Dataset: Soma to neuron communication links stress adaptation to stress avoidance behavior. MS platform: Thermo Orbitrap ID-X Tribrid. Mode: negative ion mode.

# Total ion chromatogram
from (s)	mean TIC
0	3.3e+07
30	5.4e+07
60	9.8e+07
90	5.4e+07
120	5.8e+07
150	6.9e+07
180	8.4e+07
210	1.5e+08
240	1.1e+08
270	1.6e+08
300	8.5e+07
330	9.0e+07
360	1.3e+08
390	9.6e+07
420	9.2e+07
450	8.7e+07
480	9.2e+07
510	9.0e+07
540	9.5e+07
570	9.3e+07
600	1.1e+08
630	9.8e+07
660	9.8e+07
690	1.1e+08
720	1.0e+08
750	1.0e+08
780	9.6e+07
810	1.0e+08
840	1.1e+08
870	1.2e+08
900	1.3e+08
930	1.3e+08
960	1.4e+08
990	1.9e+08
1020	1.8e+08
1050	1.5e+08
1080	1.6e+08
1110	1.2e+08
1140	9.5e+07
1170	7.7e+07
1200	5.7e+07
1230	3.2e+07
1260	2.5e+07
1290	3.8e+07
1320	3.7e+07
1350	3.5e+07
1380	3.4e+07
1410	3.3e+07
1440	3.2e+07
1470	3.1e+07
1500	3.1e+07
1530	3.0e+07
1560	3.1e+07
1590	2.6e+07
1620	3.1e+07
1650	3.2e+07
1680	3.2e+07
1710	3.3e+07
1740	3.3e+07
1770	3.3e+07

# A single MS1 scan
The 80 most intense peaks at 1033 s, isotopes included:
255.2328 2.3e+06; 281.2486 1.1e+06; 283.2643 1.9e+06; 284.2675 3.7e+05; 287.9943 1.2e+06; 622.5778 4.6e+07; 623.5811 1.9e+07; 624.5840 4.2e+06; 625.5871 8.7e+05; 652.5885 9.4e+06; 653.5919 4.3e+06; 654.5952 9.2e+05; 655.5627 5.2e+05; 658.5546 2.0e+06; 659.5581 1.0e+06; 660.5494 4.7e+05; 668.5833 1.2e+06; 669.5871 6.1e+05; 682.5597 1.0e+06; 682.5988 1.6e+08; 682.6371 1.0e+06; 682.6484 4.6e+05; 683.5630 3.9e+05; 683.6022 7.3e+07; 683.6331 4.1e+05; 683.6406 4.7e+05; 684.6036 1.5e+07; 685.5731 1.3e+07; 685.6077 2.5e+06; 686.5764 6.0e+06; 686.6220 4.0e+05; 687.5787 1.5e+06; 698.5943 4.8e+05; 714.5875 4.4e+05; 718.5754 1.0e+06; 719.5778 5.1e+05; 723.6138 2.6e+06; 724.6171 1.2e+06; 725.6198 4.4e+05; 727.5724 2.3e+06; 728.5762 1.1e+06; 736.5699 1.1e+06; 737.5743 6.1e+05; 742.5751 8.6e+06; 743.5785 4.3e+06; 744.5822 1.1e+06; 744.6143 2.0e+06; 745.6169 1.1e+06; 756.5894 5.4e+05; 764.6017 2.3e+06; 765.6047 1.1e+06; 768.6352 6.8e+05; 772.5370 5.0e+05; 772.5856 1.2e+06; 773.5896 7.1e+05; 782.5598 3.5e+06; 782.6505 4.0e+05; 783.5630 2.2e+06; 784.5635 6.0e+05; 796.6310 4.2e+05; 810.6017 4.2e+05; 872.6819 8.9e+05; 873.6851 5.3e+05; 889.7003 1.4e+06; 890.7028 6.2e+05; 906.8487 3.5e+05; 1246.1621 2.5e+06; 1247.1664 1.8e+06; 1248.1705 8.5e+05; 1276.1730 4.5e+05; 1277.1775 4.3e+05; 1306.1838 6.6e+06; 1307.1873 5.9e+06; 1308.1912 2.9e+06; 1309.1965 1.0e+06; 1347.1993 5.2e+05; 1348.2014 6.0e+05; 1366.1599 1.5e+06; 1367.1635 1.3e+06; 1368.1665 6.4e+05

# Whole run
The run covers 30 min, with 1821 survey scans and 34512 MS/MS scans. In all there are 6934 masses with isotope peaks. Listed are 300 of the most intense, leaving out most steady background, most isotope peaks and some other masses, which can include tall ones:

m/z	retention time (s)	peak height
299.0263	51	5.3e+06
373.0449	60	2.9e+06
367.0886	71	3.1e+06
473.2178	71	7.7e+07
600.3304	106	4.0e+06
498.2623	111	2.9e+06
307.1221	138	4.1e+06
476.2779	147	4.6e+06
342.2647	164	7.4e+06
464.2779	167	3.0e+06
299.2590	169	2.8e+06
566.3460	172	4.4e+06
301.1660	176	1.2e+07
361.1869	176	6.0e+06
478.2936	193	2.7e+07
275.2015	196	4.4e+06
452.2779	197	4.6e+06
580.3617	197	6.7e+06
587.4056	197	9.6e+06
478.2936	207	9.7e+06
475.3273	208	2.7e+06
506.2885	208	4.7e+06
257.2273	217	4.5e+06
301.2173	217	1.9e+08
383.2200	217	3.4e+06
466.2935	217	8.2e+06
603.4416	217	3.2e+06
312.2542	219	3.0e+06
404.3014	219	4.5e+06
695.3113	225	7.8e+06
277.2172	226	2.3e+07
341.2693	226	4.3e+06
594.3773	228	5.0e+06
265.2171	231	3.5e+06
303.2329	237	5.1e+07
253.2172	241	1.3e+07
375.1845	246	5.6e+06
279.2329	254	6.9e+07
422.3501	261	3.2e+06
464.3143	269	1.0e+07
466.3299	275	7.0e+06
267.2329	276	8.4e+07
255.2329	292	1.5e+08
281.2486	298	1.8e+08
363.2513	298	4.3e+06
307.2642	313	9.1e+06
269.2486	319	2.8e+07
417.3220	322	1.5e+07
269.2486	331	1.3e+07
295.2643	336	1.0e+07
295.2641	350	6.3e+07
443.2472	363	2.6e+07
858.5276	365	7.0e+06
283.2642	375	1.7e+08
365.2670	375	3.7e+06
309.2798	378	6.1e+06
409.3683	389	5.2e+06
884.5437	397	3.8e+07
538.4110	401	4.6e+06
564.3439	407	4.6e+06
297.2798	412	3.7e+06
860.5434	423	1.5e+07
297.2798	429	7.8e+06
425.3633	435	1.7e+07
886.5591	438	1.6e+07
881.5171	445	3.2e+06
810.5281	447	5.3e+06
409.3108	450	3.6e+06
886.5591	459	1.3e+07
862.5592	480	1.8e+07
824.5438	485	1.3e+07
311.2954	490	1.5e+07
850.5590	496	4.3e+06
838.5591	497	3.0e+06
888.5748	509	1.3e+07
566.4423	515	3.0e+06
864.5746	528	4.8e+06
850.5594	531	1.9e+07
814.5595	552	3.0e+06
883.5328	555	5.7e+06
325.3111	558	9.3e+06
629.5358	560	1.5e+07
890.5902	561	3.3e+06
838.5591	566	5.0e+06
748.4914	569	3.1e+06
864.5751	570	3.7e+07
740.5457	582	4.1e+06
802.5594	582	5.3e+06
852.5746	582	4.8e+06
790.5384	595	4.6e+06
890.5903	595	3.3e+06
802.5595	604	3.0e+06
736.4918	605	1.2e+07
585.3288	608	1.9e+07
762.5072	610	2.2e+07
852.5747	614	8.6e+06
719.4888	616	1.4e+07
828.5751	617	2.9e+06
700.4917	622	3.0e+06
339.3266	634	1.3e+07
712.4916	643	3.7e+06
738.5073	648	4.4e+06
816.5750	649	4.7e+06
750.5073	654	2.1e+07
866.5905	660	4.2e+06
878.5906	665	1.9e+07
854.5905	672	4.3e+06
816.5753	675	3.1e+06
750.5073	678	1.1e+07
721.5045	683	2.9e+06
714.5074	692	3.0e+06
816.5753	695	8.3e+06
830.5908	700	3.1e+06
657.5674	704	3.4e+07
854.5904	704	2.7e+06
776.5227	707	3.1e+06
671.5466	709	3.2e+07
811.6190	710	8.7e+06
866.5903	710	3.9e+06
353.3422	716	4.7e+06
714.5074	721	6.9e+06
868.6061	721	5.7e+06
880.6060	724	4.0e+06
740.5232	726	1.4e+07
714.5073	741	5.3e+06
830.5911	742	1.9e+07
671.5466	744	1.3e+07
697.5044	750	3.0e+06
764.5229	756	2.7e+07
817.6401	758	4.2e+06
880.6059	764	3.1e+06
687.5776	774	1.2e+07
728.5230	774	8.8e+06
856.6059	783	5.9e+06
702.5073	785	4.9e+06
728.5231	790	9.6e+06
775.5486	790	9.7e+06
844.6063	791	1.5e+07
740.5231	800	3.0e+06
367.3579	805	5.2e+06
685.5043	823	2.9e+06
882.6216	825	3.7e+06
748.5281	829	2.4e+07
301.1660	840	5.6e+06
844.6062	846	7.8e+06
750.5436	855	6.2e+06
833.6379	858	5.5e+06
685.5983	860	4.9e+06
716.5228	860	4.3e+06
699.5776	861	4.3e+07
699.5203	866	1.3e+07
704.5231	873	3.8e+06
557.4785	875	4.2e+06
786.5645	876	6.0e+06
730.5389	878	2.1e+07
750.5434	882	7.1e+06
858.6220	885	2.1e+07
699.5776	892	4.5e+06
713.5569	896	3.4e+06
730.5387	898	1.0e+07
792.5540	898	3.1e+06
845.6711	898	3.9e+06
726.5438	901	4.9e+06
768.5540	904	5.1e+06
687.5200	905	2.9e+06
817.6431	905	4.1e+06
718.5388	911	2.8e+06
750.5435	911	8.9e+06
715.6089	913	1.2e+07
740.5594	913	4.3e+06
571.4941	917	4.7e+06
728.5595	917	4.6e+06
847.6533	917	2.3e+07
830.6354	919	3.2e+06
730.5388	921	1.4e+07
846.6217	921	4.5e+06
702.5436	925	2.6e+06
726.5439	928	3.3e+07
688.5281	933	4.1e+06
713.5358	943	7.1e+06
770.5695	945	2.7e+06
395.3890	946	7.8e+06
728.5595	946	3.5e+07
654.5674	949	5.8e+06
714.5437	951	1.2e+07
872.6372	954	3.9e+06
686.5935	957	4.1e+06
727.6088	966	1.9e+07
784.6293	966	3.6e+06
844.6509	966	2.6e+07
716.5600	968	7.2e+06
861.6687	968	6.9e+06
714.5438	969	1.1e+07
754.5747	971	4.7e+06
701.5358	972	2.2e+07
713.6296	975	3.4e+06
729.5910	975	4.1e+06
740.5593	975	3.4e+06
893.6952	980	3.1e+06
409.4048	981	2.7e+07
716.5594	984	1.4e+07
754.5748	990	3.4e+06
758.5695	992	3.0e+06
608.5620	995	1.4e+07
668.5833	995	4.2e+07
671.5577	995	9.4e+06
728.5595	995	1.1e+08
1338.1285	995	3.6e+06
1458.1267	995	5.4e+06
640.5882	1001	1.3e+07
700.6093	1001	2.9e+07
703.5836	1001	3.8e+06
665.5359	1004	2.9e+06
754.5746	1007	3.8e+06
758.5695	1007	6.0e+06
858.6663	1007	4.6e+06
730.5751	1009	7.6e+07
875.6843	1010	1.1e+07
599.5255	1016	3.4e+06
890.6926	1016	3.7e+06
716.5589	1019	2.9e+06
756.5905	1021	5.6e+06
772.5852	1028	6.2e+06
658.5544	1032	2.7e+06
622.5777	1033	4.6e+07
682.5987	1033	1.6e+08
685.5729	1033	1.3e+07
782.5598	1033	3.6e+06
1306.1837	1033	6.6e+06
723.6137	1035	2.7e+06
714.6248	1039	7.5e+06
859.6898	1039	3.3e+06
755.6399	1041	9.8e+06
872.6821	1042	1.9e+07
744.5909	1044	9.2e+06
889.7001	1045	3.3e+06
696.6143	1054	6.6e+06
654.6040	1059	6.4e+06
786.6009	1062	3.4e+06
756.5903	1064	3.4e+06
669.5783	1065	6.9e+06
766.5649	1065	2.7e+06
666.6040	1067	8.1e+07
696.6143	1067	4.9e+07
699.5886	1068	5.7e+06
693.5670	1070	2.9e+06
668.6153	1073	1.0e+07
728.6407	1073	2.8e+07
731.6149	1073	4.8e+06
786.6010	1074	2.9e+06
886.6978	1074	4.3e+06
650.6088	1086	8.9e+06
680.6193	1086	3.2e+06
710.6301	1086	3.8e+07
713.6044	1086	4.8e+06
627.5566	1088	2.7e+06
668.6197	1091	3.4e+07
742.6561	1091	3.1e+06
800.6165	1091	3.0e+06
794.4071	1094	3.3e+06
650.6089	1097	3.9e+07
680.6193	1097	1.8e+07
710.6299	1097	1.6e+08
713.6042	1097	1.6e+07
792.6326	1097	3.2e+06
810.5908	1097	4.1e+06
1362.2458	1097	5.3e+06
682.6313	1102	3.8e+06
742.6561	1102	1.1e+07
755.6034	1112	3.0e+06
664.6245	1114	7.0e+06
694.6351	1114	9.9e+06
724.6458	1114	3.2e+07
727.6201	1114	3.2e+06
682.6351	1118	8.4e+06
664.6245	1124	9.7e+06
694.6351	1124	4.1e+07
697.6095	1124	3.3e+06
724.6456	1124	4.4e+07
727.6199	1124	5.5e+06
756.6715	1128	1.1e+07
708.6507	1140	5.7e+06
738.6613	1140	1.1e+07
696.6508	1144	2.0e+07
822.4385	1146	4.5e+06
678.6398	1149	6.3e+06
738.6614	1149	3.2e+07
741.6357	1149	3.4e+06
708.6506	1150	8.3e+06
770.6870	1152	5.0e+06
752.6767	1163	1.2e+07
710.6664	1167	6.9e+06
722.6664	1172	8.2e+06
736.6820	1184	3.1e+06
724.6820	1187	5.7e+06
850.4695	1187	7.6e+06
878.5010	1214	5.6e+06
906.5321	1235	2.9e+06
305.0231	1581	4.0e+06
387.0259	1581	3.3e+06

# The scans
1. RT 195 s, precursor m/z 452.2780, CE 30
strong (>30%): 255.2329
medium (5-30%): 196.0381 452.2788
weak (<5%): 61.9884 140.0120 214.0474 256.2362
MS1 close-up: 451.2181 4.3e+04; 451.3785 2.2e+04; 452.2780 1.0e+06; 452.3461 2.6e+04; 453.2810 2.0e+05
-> Lipid: LPE 16:0 (C21H44NO7P, [M-H]-).

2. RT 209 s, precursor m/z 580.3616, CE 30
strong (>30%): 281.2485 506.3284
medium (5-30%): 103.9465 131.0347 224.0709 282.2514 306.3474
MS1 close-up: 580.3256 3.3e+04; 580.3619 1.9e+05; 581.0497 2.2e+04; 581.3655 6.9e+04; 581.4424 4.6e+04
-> Likely the lipid LPC 18:1 (C26H52NO7P, [M+CH3COO]-).

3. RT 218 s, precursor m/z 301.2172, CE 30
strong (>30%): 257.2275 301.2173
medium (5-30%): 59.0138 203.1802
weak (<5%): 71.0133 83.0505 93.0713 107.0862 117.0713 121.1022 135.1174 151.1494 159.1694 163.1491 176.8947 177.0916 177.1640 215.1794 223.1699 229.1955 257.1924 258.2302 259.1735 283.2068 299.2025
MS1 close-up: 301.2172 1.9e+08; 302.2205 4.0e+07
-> Tentative: FA 20:5 (C20H30O2, [M-H]-).

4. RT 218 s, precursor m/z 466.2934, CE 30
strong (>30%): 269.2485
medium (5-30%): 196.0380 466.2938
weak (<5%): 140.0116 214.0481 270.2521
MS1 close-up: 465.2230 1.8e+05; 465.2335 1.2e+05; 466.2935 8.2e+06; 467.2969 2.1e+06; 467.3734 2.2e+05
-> Fragments are those of a lysophosphatidylethanolamine. Mass fits LPE 17:0, C22H46NO7P, as [M-H]-. Branching and the place of the chain on the backbone are not determined.

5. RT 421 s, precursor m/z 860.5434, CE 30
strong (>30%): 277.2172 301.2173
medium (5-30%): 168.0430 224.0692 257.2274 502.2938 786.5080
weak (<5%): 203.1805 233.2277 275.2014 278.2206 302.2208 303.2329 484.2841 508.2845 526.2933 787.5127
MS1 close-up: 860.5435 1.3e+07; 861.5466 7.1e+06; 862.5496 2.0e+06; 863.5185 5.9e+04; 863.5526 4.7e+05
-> [M+CH3COO]- of PC 18:3_20:5, C46H76NO8P (rule-based lipid annotation).

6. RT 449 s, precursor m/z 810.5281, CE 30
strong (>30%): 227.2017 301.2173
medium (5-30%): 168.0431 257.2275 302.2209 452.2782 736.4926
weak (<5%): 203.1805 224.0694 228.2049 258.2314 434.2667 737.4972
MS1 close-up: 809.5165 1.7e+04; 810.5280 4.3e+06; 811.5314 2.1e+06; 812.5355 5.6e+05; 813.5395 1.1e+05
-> Level 3: PC 14:0_20:5 | C42H74NO8P | [M+CH3COO]-.

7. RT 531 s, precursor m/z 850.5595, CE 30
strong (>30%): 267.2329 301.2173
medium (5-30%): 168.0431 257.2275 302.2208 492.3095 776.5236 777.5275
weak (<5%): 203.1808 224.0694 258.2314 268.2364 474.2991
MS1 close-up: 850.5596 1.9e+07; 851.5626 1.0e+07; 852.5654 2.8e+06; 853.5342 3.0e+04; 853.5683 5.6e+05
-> The fragments point to phosphatidylcholine: PC 17:1_20:5, C45H78NO8P, [M+CH3COO]-. Double-bond positions are not determined.

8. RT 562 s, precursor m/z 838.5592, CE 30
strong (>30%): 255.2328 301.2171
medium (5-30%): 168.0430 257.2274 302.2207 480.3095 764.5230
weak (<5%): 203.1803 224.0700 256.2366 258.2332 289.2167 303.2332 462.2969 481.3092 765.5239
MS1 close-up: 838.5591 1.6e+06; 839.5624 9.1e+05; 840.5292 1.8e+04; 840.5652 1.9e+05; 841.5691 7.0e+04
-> Level 3: PC 16:0_20:5 | C44H78NO8P | [M+CH3COO]-.

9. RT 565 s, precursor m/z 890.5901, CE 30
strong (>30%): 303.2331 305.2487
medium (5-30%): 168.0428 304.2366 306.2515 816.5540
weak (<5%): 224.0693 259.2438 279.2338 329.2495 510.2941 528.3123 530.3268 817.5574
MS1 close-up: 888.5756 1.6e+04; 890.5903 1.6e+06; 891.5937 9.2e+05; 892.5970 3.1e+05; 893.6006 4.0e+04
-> Fragment formulas: 816.5540 C47H79NO8P-, 530.3268 C27H49NO7P-, 305.2487 C20H33O2-, 303.2331 C20H31O2-, 168.0428 C4H11NO4P-. Lipid: PC 20:3_20:4 (C48H82NO8P, [M+CH3COO]-).

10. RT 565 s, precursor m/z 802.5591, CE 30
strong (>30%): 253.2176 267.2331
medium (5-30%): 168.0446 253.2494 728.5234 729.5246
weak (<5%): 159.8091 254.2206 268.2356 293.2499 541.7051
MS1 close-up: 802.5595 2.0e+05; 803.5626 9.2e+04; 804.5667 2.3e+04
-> Peaks explained: 728.5234 C40H75NO8P-, 267.2331 C17H31O2-, 253.2176 C16H29O2-. phosphatidylcholine; PC 16:1_17:1; C41H78NO8P; [M+CH3COO]-.

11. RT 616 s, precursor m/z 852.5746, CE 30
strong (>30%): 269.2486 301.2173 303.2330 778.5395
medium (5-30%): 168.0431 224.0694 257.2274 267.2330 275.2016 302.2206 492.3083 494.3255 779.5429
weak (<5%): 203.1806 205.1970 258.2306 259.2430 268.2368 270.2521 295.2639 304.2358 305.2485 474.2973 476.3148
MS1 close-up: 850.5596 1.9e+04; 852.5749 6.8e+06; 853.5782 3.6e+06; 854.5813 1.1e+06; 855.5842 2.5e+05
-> Assigned product ions: 303.2330 C20H31O2-, 301.2173 C20H29O2-. PC 37:5, C45H80NO8P, [M+CH3COO]-; phosphatidylcholine by its class-specific fragments.

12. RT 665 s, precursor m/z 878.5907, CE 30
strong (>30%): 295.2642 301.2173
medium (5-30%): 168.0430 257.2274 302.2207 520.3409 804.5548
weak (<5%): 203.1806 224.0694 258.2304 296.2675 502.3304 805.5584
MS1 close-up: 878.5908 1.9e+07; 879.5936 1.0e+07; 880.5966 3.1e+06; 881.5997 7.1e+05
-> Fragments: 804.5548 C46H79NO8P-, 520.3409 C26H51NO7P-, 301.2173 C20H29O2-, 295.2642 C19H35O2-, 257.2274 C19H29-, 168.0430 C4H11NO4P-. The fragments point to phosphatidylcholine: PC 19:1_20:5, C47H82NO8P, [M+CH3COO]-.

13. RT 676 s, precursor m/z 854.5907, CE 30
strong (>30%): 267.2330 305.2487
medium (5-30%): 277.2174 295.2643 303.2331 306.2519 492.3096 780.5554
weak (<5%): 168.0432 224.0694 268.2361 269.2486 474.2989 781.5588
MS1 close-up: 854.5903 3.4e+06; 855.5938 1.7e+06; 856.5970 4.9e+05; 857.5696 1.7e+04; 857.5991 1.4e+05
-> Fragments are those of a phosphatidylcholine. Mass fits PC 17:1_20:3, C45H82NO8P, as [M+CH3COO]-.

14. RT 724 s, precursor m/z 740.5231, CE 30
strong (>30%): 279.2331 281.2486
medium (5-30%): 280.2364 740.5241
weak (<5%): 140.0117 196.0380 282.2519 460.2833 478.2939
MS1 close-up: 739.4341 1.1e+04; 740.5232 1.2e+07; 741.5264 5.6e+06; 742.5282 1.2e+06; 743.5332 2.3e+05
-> Assigned ions: 478.2939 C23H45NO7P-, 281.2486 C18H33O2-, 279.2331 C18H31O2-. Fragments are those of a phosphatidylethanolamine. Mass fits PE 18:1_18:2, C41H76NO8P, as [M-H]-.

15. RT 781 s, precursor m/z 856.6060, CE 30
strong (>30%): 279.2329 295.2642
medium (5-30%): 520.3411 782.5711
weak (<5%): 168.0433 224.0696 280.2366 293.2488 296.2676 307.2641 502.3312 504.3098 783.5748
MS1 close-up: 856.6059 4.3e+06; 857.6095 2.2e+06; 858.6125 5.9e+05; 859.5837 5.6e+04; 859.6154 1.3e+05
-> PC 18:2_19:1, C45H84NO8P, [M+CH3COO]-; phosphatidylcholine by its class-specific fragments.

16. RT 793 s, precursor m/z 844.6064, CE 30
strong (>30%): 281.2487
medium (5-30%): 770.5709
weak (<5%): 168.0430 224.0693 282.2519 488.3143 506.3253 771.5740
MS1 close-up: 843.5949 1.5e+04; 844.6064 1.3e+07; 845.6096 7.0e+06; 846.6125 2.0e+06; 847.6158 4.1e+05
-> Peaks explained: 770.5709 C43H81NO8P-, 506.3253 C25H49NO7P-, 281.2487 C18H33O2-. Level 3: PC 18:1_18:1 | C44H84NO8P | [M+CH3COO]-.

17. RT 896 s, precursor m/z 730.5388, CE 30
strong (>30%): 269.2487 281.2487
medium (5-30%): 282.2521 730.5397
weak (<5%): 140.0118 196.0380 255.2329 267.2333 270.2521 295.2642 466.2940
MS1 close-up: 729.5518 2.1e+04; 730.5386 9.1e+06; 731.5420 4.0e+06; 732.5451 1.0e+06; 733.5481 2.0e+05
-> Lipid: PE 17:0_18:1 (C40H78NO8P, [M-H]-).

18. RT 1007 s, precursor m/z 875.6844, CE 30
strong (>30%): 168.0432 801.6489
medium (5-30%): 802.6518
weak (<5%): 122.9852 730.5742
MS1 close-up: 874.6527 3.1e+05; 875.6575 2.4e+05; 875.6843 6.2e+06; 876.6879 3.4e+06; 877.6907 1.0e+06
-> Fragment formulas: 801.6489 C45H90N2O7P-, 168.0432 C4H11NO4P-. Likely the lipid SM 41:1;O3 (C46H93N2O7P, [M+CH3COO]-).

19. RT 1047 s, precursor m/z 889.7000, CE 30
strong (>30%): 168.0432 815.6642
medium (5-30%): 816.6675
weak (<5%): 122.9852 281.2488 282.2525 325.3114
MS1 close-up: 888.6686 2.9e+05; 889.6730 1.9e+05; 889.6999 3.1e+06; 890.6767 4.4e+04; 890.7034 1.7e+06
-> Lipid SM 42:1;O3 (C47H95N2O7P, [M+CH3COO]-); chains and positions are not fixed.

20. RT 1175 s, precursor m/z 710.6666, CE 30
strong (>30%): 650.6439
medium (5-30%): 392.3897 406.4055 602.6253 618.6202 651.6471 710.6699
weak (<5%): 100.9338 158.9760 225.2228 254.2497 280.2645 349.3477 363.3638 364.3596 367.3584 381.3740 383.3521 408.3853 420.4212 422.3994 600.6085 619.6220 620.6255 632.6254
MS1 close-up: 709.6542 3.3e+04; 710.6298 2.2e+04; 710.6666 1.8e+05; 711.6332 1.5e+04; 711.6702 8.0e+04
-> Assigned product ions: 650.6439 C42H84NO3-, 618.6202 C41H80NO2-, 420.4212 C28H54NO-, 408.3853 C26H50NO2-, 367.3584 C24H47O2-, 349.3477 C24H45O-. [M+CH3COO]- of Cer 42:0;O2, C42H85NO3; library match, given at the level the spectrum supports.

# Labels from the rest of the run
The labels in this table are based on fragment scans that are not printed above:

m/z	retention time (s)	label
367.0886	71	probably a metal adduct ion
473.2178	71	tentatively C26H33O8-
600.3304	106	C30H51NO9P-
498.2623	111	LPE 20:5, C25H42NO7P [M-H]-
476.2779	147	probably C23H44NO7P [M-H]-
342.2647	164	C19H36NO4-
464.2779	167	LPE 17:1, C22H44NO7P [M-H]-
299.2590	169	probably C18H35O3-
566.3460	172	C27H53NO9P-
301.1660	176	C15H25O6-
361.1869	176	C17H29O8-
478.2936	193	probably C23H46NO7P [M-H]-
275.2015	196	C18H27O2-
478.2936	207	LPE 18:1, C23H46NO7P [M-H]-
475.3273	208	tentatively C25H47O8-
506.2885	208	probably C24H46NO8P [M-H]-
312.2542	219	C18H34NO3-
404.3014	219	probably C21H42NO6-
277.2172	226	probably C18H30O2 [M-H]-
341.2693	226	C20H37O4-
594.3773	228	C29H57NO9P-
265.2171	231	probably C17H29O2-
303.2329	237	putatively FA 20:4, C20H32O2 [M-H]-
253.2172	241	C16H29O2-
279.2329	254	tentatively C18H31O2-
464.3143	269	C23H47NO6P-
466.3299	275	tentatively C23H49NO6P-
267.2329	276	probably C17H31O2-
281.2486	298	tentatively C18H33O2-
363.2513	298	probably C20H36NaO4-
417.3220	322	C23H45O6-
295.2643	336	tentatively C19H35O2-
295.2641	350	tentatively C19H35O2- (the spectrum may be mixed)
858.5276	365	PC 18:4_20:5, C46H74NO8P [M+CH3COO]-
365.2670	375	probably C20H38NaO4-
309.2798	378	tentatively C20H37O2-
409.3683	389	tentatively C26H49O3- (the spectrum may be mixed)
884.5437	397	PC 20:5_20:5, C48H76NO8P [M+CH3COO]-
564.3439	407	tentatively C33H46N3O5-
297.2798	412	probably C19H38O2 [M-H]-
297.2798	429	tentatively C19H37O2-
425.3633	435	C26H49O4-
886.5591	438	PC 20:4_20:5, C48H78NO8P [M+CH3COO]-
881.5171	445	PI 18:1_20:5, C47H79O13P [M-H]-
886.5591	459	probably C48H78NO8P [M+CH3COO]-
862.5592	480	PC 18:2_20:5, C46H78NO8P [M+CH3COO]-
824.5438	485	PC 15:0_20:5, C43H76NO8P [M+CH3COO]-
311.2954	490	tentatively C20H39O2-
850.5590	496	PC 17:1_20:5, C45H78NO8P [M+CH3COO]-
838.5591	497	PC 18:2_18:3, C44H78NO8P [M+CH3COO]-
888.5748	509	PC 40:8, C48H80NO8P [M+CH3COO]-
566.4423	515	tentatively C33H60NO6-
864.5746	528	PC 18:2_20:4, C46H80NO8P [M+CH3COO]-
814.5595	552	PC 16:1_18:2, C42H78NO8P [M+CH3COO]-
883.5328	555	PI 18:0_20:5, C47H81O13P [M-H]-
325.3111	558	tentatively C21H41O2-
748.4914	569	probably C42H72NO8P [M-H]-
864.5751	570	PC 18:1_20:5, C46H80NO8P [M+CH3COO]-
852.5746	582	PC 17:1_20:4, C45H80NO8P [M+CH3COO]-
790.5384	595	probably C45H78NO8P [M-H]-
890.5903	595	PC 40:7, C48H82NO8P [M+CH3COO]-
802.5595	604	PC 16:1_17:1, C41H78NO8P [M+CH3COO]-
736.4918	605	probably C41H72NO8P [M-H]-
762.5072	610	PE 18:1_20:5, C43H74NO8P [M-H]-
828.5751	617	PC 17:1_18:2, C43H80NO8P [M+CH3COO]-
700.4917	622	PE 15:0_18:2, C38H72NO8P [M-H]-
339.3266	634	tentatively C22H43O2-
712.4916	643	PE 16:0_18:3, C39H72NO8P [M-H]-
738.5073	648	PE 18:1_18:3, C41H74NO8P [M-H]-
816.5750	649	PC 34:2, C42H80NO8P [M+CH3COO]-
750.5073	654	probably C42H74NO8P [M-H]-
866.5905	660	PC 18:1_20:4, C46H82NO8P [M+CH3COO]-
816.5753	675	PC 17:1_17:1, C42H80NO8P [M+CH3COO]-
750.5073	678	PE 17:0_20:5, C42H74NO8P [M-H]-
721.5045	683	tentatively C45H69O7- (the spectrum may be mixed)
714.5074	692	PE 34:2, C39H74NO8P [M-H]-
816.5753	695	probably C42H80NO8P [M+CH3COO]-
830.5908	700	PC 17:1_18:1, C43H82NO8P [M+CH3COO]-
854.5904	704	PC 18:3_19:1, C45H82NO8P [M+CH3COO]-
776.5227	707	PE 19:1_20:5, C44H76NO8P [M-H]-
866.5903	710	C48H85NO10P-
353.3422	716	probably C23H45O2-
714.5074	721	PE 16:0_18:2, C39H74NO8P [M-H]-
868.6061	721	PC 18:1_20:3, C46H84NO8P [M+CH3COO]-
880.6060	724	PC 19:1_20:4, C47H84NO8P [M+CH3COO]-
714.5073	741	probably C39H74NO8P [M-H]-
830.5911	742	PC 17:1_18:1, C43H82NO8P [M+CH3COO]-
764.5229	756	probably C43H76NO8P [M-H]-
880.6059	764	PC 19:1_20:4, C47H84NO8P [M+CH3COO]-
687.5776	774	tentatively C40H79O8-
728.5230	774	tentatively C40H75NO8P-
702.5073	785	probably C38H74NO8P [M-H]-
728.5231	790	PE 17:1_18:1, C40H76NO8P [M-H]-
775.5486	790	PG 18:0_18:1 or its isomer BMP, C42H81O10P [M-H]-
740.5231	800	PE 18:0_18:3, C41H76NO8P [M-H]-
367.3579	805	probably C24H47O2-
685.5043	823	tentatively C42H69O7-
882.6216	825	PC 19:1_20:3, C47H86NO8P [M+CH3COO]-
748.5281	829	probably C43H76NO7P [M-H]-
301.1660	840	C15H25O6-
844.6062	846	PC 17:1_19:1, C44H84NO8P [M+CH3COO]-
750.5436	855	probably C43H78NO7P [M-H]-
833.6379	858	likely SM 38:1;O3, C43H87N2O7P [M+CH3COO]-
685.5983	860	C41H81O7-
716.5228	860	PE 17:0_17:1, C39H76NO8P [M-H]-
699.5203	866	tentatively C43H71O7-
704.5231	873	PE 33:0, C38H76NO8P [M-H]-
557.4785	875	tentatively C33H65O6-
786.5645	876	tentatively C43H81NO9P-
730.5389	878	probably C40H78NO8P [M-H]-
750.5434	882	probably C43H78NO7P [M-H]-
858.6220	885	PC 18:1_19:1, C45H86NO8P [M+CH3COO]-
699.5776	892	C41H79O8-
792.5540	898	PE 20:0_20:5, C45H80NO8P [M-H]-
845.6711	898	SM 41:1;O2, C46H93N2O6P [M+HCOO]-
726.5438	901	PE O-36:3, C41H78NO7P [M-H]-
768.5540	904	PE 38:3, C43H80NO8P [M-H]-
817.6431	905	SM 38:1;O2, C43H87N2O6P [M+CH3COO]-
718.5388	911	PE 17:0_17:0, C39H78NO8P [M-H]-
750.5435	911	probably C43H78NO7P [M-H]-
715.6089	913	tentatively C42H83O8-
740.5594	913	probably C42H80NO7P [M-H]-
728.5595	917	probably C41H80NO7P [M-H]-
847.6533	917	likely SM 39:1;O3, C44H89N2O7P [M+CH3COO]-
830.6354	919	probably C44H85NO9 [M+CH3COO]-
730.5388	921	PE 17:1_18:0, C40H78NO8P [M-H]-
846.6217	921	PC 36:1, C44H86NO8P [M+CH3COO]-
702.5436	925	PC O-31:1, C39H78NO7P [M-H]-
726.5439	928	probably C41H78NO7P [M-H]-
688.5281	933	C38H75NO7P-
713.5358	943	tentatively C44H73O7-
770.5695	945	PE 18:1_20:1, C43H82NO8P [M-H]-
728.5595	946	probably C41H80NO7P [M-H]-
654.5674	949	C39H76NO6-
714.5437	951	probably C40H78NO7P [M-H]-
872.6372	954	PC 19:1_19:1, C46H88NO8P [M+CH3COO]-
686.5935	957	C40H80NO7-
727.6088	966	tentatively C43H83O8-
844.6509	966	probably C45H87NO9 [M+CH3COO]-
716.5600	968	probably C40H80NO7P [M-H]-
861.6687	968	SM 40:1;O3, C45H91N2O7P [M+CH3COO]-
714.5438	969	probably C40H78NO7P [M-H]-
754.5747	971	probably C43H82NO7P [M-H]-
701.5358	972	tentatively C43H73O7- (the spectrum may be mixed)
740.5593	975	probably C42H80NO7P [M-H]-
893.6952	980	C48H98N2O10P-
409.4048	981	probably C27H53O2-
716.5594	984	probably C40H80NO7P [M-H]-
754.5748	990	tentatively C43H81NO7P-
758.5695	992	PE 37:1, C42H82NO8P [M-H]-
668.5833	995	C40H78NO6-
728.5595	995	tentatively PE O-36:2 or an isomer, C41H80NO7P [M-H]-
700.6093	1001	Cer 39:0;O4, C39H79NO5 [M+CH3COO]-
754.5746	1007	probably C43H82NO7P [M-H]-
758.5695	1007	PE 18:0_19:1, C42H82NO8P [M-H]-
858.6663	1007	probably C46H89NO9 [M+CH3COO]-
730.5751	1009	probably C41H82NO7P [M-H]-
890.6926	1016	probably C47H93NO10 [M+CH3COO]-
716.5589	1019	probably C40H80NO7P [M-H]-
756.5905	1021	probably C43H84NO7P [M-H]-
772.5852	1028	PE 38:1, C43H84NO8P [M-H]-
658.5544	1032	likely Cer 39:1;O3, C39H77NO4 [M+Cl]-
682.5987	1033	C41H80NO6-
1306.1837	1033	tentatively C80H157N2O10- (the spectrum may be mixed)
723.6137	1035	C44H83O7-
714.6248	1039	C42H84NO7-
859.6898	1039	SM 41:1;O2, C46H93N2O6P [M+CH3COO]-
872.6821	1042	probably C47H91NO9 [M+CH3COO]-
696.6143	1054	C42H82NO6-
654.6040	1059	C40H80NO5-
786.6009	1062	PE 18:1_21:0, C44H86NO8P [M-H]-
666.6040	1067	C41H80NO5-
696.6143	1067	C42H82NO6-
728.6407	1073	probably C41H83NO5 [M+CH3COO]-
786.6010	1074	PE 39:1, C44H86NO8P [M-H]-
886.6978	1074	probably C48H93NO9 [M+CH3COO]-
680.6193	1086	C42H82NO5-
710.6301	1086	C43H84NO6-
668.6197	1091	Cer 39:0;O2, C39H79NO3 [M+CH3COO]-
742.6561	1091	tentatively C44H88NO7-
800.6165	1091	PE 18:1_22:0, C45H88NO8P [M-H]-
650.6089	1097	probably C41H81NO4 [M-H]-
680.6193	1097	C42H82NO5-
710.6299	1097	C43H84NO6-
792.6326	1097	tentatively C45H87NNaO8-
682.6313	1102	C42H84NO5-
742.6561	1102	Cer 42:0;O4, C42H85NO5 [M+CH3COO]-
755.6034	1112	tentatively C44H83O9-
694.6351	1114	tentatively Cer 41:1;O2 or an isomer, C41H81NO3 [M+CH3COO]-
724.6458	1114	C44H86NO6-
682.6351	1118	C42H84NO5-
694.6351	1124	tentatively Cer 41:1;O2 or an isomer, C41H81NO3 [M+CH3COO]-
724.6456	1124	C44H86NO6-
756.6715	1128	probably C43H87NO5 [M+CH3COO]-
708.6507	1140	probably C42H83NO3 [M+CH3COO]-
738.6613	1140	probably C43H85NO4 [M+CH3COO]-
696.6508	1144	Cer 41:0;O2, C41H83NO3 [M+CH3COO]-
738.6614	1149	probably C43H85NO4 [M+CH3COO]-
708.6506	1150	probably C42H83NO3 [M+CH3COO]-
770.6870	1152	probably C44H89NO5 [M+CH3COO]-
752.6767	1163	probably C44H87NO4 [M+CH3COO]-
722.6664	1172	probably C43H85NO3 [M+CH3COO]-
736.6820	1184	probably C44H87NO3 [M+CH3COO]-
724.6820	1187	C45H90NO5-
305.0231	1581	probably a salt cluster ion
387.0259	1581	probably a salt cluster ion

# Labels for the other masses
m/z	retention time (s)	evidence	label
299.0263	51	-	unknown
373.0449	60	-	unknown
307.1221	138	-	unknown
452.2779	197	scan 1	LPE 16:0, C21H44NO7P [M-H]-
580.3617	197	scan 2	likely LPC 18:1, C26H52NO7P [M+CH3COO]-
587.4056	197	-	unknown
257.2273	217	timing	probably an in-source fragment of the molecule that gives 301.2173 (tentatively FA 20:5 or an isomer)
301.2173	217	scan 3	tentatively FA 20:5 or an isomer, C20H30O2 [M-H]-
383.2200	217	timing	probably [M-H+CH3COONa]- of the molecule that gives 301.2173 (tentatively FA 20:5 or an isomer)
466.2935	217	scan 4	LPE 17:0, C22H46NO7P [M-H]-
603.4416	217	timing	probably [2M-H]- of the molecule that gives 301.2173 (tentatively FA 20:5 or an isomer)
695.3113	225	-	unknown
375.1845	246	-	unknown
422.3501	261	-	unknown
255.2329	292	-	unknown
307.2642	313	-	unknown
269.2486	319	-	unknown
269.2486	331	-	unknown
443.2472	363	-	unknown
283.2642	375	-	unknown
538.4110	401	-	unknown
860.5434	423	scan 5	PC 18:3_20:5, C46H76NO8P [M+CH3COO]-
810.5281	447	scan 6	PC 14:0_20:5, C42H74NO8P [M+CH3COO]-
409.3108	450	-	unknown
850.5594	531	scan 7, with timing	PC 17:1_20:5, C45H78NO8P [M+CH3COO]-, though it may just be [M+HCOO]- of the molecule that gives 864.5746 (PC 18:2_20:4)
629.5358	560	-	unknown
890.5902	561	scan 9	PC 20:3_20:4, C48H82NO8P [M+CH3COO]-
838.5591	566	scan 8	PC 16:0_20:5, C44H78NO8P [M+CH3COO]-
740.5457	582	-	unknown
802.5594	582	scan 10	PC 16:1_17:1, C41H78NO8P [M+CH3COO]-
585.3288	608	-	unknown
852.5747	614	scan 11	PC 37:5, C45H80NO8P [M+CH3COO]-
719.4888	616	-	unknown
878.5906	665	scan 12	PC 19:1_20:5, C47H82NO8P [M+CH3COO]-
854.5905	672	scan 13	PC 17:1_20:3, C45H82NO8P [M+CH3COO]-
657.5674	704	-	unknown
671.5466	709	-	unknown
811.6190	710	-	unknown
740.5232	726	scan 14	PE 18:1_18:2, C41H76NO8P [M-H]-
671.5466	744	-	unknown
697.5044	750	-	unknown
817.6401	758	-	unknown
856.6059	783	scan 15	PC 18:2_19:1, C45H84NO8P [M+CH3COO]-
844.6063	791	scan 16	PC 18:1_18:1, C44H84NO8P [M+CH3COO]-
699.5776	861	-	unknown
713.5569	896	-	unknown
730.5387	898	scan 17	PE 17:0_18:1, C40H78NO8P [M-H]-
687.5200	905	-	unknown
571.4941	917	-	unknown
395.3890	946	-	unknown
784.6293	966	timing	probably [M-H]- of the molecule that gives 844.6509 (C45H87NO9)
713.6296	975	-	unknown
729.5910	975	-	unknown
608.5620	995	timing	probably [M-H]- of the molecule that gives 668.5833 (C38H75NO4)
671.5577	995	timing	probably [M+NO3]- of the molecule that gives 668.5833 (C38H75NO4)
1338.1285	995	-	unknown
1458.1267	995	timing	probably [2M-H]- of the molecule that gives 728.5595 (tentatively PE O-36:2 or an isomer)
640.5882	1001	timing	probably [M-H]- of the molecule that gives 700.6093 (Cer 39:0;O4)
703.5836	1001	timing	probably [M+NO3]- of the molecule that gives 700.6093 (Cer 39:0;O4)
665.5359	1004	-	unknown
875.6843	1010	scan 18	likely SM 41:1;O3, C46H93N2O7P [M+CH3COO]-
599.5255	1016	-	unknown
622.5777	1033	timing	probably [M-H]- of the molecule that gives 658.5544 (likely Cer 39:1;O3)
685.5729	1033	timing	probably [M+NO3]- of the molecule that gives 658.5544 (likely Cer 39:1;O3)
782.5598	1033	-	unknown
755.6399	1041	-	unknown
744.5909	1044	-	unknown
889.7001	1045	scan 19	SM 42:1;O3, C47H95N2O7P [M+CH3COO]-
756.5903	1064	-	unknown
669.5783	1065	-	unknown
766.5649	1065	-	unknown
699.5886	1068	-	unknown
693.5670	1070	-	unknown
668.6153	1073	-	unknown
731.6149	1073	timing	probably [M+NO3]- of the molecule that gives 728.6407 (C41H83NO5)
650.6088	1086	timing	probably [M-H]- of the molecule that gives 710.6301 (C41H81NO4)
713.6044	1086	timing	probably [M+NO3]- of the molecule that gives 710.6301 (C41H81NO4)
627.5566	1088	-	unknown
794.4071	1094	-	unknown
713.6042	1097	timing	probably [M+NO3]- of the molecule that gives 650.6089 (C41H81NO4)
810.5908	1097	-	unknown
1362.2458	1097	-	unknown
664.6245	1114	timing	probably [M-H]- of the molecule that gives 724.6458 (C42H83NO4)
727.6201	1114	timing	probably [M+NO3]- of the molecule that gives 724.6458 (C42H83NO4)
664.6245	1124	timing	probably [M-H]- of the molecule that gives 724.6456 (C42H83NO4)
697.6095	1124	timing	probably [M+NO3]- of the molecule that gives 694.6351 (tentatively Cer 41:1;O2 or an isomer)
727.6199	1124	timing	probably [M+NO3]- of the molecule that gives 724.6456 (C42H83NO4)
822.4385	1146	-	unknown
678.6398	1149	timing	probably [M-H]- of the molecule that gives 738.6614 (C43H85NO4)
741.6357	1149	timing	probably [M+NO3]- of the molecule that gives 738.6614 (C43H85NO4)
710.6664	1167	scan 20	putatively Cer 42:0;O2, C42H85NO3 [M+CH3COO]-
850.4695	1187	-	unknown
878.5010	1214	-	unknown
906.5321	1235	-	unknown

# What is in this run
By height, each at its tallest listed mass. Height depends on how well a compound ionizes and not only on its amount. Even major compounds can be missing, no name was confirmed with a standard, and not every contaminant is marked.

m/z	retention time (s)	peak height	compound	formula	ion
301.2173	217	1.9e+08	tentatively FA 20:5 or an isomer	C20H30O2	[M-H]-
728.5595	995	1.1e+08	tentatively PE O-36:2 or an isomer	C41H80NO7P	[M-H]-
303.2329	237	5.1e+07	putatively FA 20:4	C20H32O2	[M-H]-
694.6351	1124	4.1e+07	tentatively Cer 41:1;O2 or an isomer	C41H81NO3	[M+CH3COO]-
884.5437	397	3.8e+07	PC 20:5_20:5	C48H76NO8P	[M+CH3COO]-
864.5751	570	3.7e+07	PC 18:1_20:5	C46H80NO8P	[M+CH3COO]-
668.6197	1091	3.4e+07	Cer 39:0;O2	C39H79NO3	[M+CH3COO]-
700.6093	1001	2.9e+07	Cer 39:0;O4	C39H79NO5	[M+CH3COO]-
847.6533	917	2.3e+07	likely SM 39:1;O3	C44H89N2O7P	[M+CH3COO]-
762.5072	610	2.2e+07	PE 18:1_20:5	C43H74NO8P	[M-H]-
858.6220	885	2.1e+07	PC 18:1_19:1	C45H86NO8P	[M+CH3COO]-
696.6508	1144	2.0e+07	Cer 41:0;O2	C41H83NO3	[M+CH3COO]-
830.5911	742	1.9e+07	PC 17:1_18:1	C43H82NO8P	[M+CH3COO]-
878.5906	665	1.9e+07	PC 19:1_20:5	C47H82NO8P	[M+CH3COO]-
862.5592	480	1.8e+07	PC 18:2_20:5	C46H78NO8P	[M+CH3COO]-
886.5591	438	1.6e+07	PC 20:4_20:5	C48H78NO8P	[M+CH3COO]-
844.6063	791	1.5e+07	PC 18:1_18:1	C44H84NO8P	[M+CH3COO]-
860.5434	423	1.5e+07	PC 18:3_20:5	C46H76NO8P	[M+CH3COO]-
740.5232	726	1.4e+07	PE 18:1_18:2	C41H76NO8P	[M-H]-
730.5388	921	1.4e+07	PE 17:1_18:0	C40H78NO8P	[M-H]-
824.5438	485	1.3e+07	PC 15:0_20:5	C43H76NO8P	[M+CH3COO]-
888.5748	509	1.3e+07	PC 40:8	C48H80NO8P	[M+CH3COO]-
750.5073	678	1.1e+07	PE 17:0_20:5	C42H74NO8P	[M-H]-
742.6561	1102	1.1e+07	Cer 42:0;O4	C42H85NO5	[M+CH3COO]-
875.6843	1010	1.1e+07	likely SM 41:1;O3	C46H93N2O7P	[M+CH3COO]-
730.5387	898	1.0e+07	PE 17:0_18:1	C40H78NO8P	[M-H]-
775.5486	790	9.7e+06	PG 18:0_18:1 or its isomer BMP	C42H81O10P	[M-H]-
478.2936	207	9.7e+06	LPE 18:1	C23H46NO7P	[M-H]-
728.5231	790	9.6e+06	PE 17:1_18:1	C40H76NO8P	[M-H]-
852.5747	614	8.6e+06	PC 37:5	C45H80NO8P	[M+CH3COO]-
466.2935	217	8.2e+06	LPE 17:0	C22H46NO7P	[M-H]-
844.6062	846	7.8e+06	PC 17:1_19:1	C44H84NO8P	[M+CH3COO]-
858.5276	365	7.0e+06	PC 18:4_20:5	C46H74NO8P	[M+CH3COO]-
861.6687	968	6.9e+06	SM 40:1;O3	C45H91N2O7P	[M+CH3COO]-
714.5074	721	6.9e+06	PE 16:0_18:2	C39H74NO8P	[M-H]-
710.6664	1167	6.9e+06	putatively Cer 42:0;O2	C42H85NO3	[M+CH3COO]-
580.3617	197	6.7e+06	likely LPC 18:1	C26H52NO7P	[M+CH3COO]-
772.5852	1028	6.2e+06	PE 38:1	C43H84NO8P	[M-H]-
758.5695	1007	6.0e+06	PE 18:0_19:1	C42H82NO8P	[M-H]-
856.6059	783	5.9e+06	PC 18:2_19:1	C45H84NO8P	[M+CH3COO]-
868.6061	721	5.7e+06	PC 18:1_20:3	C46H84NO8P	[M+CH3COO]-
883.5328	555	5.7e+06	PI 18:0_20:5	C47H81O13P	[M-H]-
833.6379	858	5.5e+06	likely SM 38:1;O3	C43H87N2O7P	[M+CH3COO]-
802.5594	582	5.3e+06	PC 16:1_17:1	C41H78NO8P	[M+CH3COO]-
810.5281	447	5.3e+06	PC 14:0_20:5	C42H74NO8P	[M+CH3COO]-
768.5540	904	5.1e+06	PE 38:3	C43H80NO8P	[M-H]-
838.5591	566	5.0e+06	PC 16:0_20:5	C44H78NO8P	[M+CH3COO]-
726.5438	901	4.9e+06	PE O-36:3	C41H78NO7P	[M-H]-
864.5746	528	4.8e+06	PC 18:2_20:4	C46H80NO8P	[M+CH3COO]-
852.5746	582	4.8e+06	PC 17:1_20:4	C45H80NO8P	[M+CH3COO]-
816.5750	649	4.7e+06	PC 34:2	C42H80NO8P	[M+CH3COO]-
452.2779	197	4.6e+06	LPE 16:0	C21H44NO7P	[M-H]-
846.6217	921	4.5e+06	PC 36:1	C44H86NO8P	[M+CH3COO]-
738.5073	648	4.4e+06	PE 18:1_18:3	C41H74NO8P	[M-H]-
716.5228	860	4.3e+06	PE 17:0_17:1	C39H76NO8P	[M-H]-
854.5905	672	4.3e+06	PC 17:1_20:3	C45H82NO8P	[M+CH3COO]-
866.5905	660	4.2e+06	PC 18:1_20:4	C46H82NO8P	[M+CH3COO]-
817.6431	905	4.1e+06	SM 38:1;O2	C43H87N2O6P	[M+CH3COO]-
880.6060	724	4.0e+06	PC 19:1_20:4	C47H84NO8P	[M+CH3COO]-
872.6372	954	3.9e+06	PC 19:1_19:1	C46H88NO8P	[M+CH3COO]-
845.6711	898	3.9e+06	SM 41:1;O2	C46H93N2O6P	[M+HCOO]-
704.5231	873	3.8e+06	PE 33:0	C38H76NO8P	[M-H]-
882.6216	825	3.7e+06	PC 19:1_20:3	C47H86NO8P	[M+CH3COO]-
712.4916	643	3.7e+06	PE 16:0_18:3	C39H72NO8P	[M-H]-
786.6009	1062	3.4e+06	PE 18:1_21:0	C44H86NO8P	[M-H]-
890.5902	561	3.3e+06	PC 20:3_20:4	C48H82NO8P	[M+CH3COO]-
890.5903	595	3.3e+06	PC 40:7	C48H82NO8P	[M+CH3COO]-
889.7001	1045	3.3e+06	SM 42:1;O3	C47H95N2O7P	[M+CH3COO]-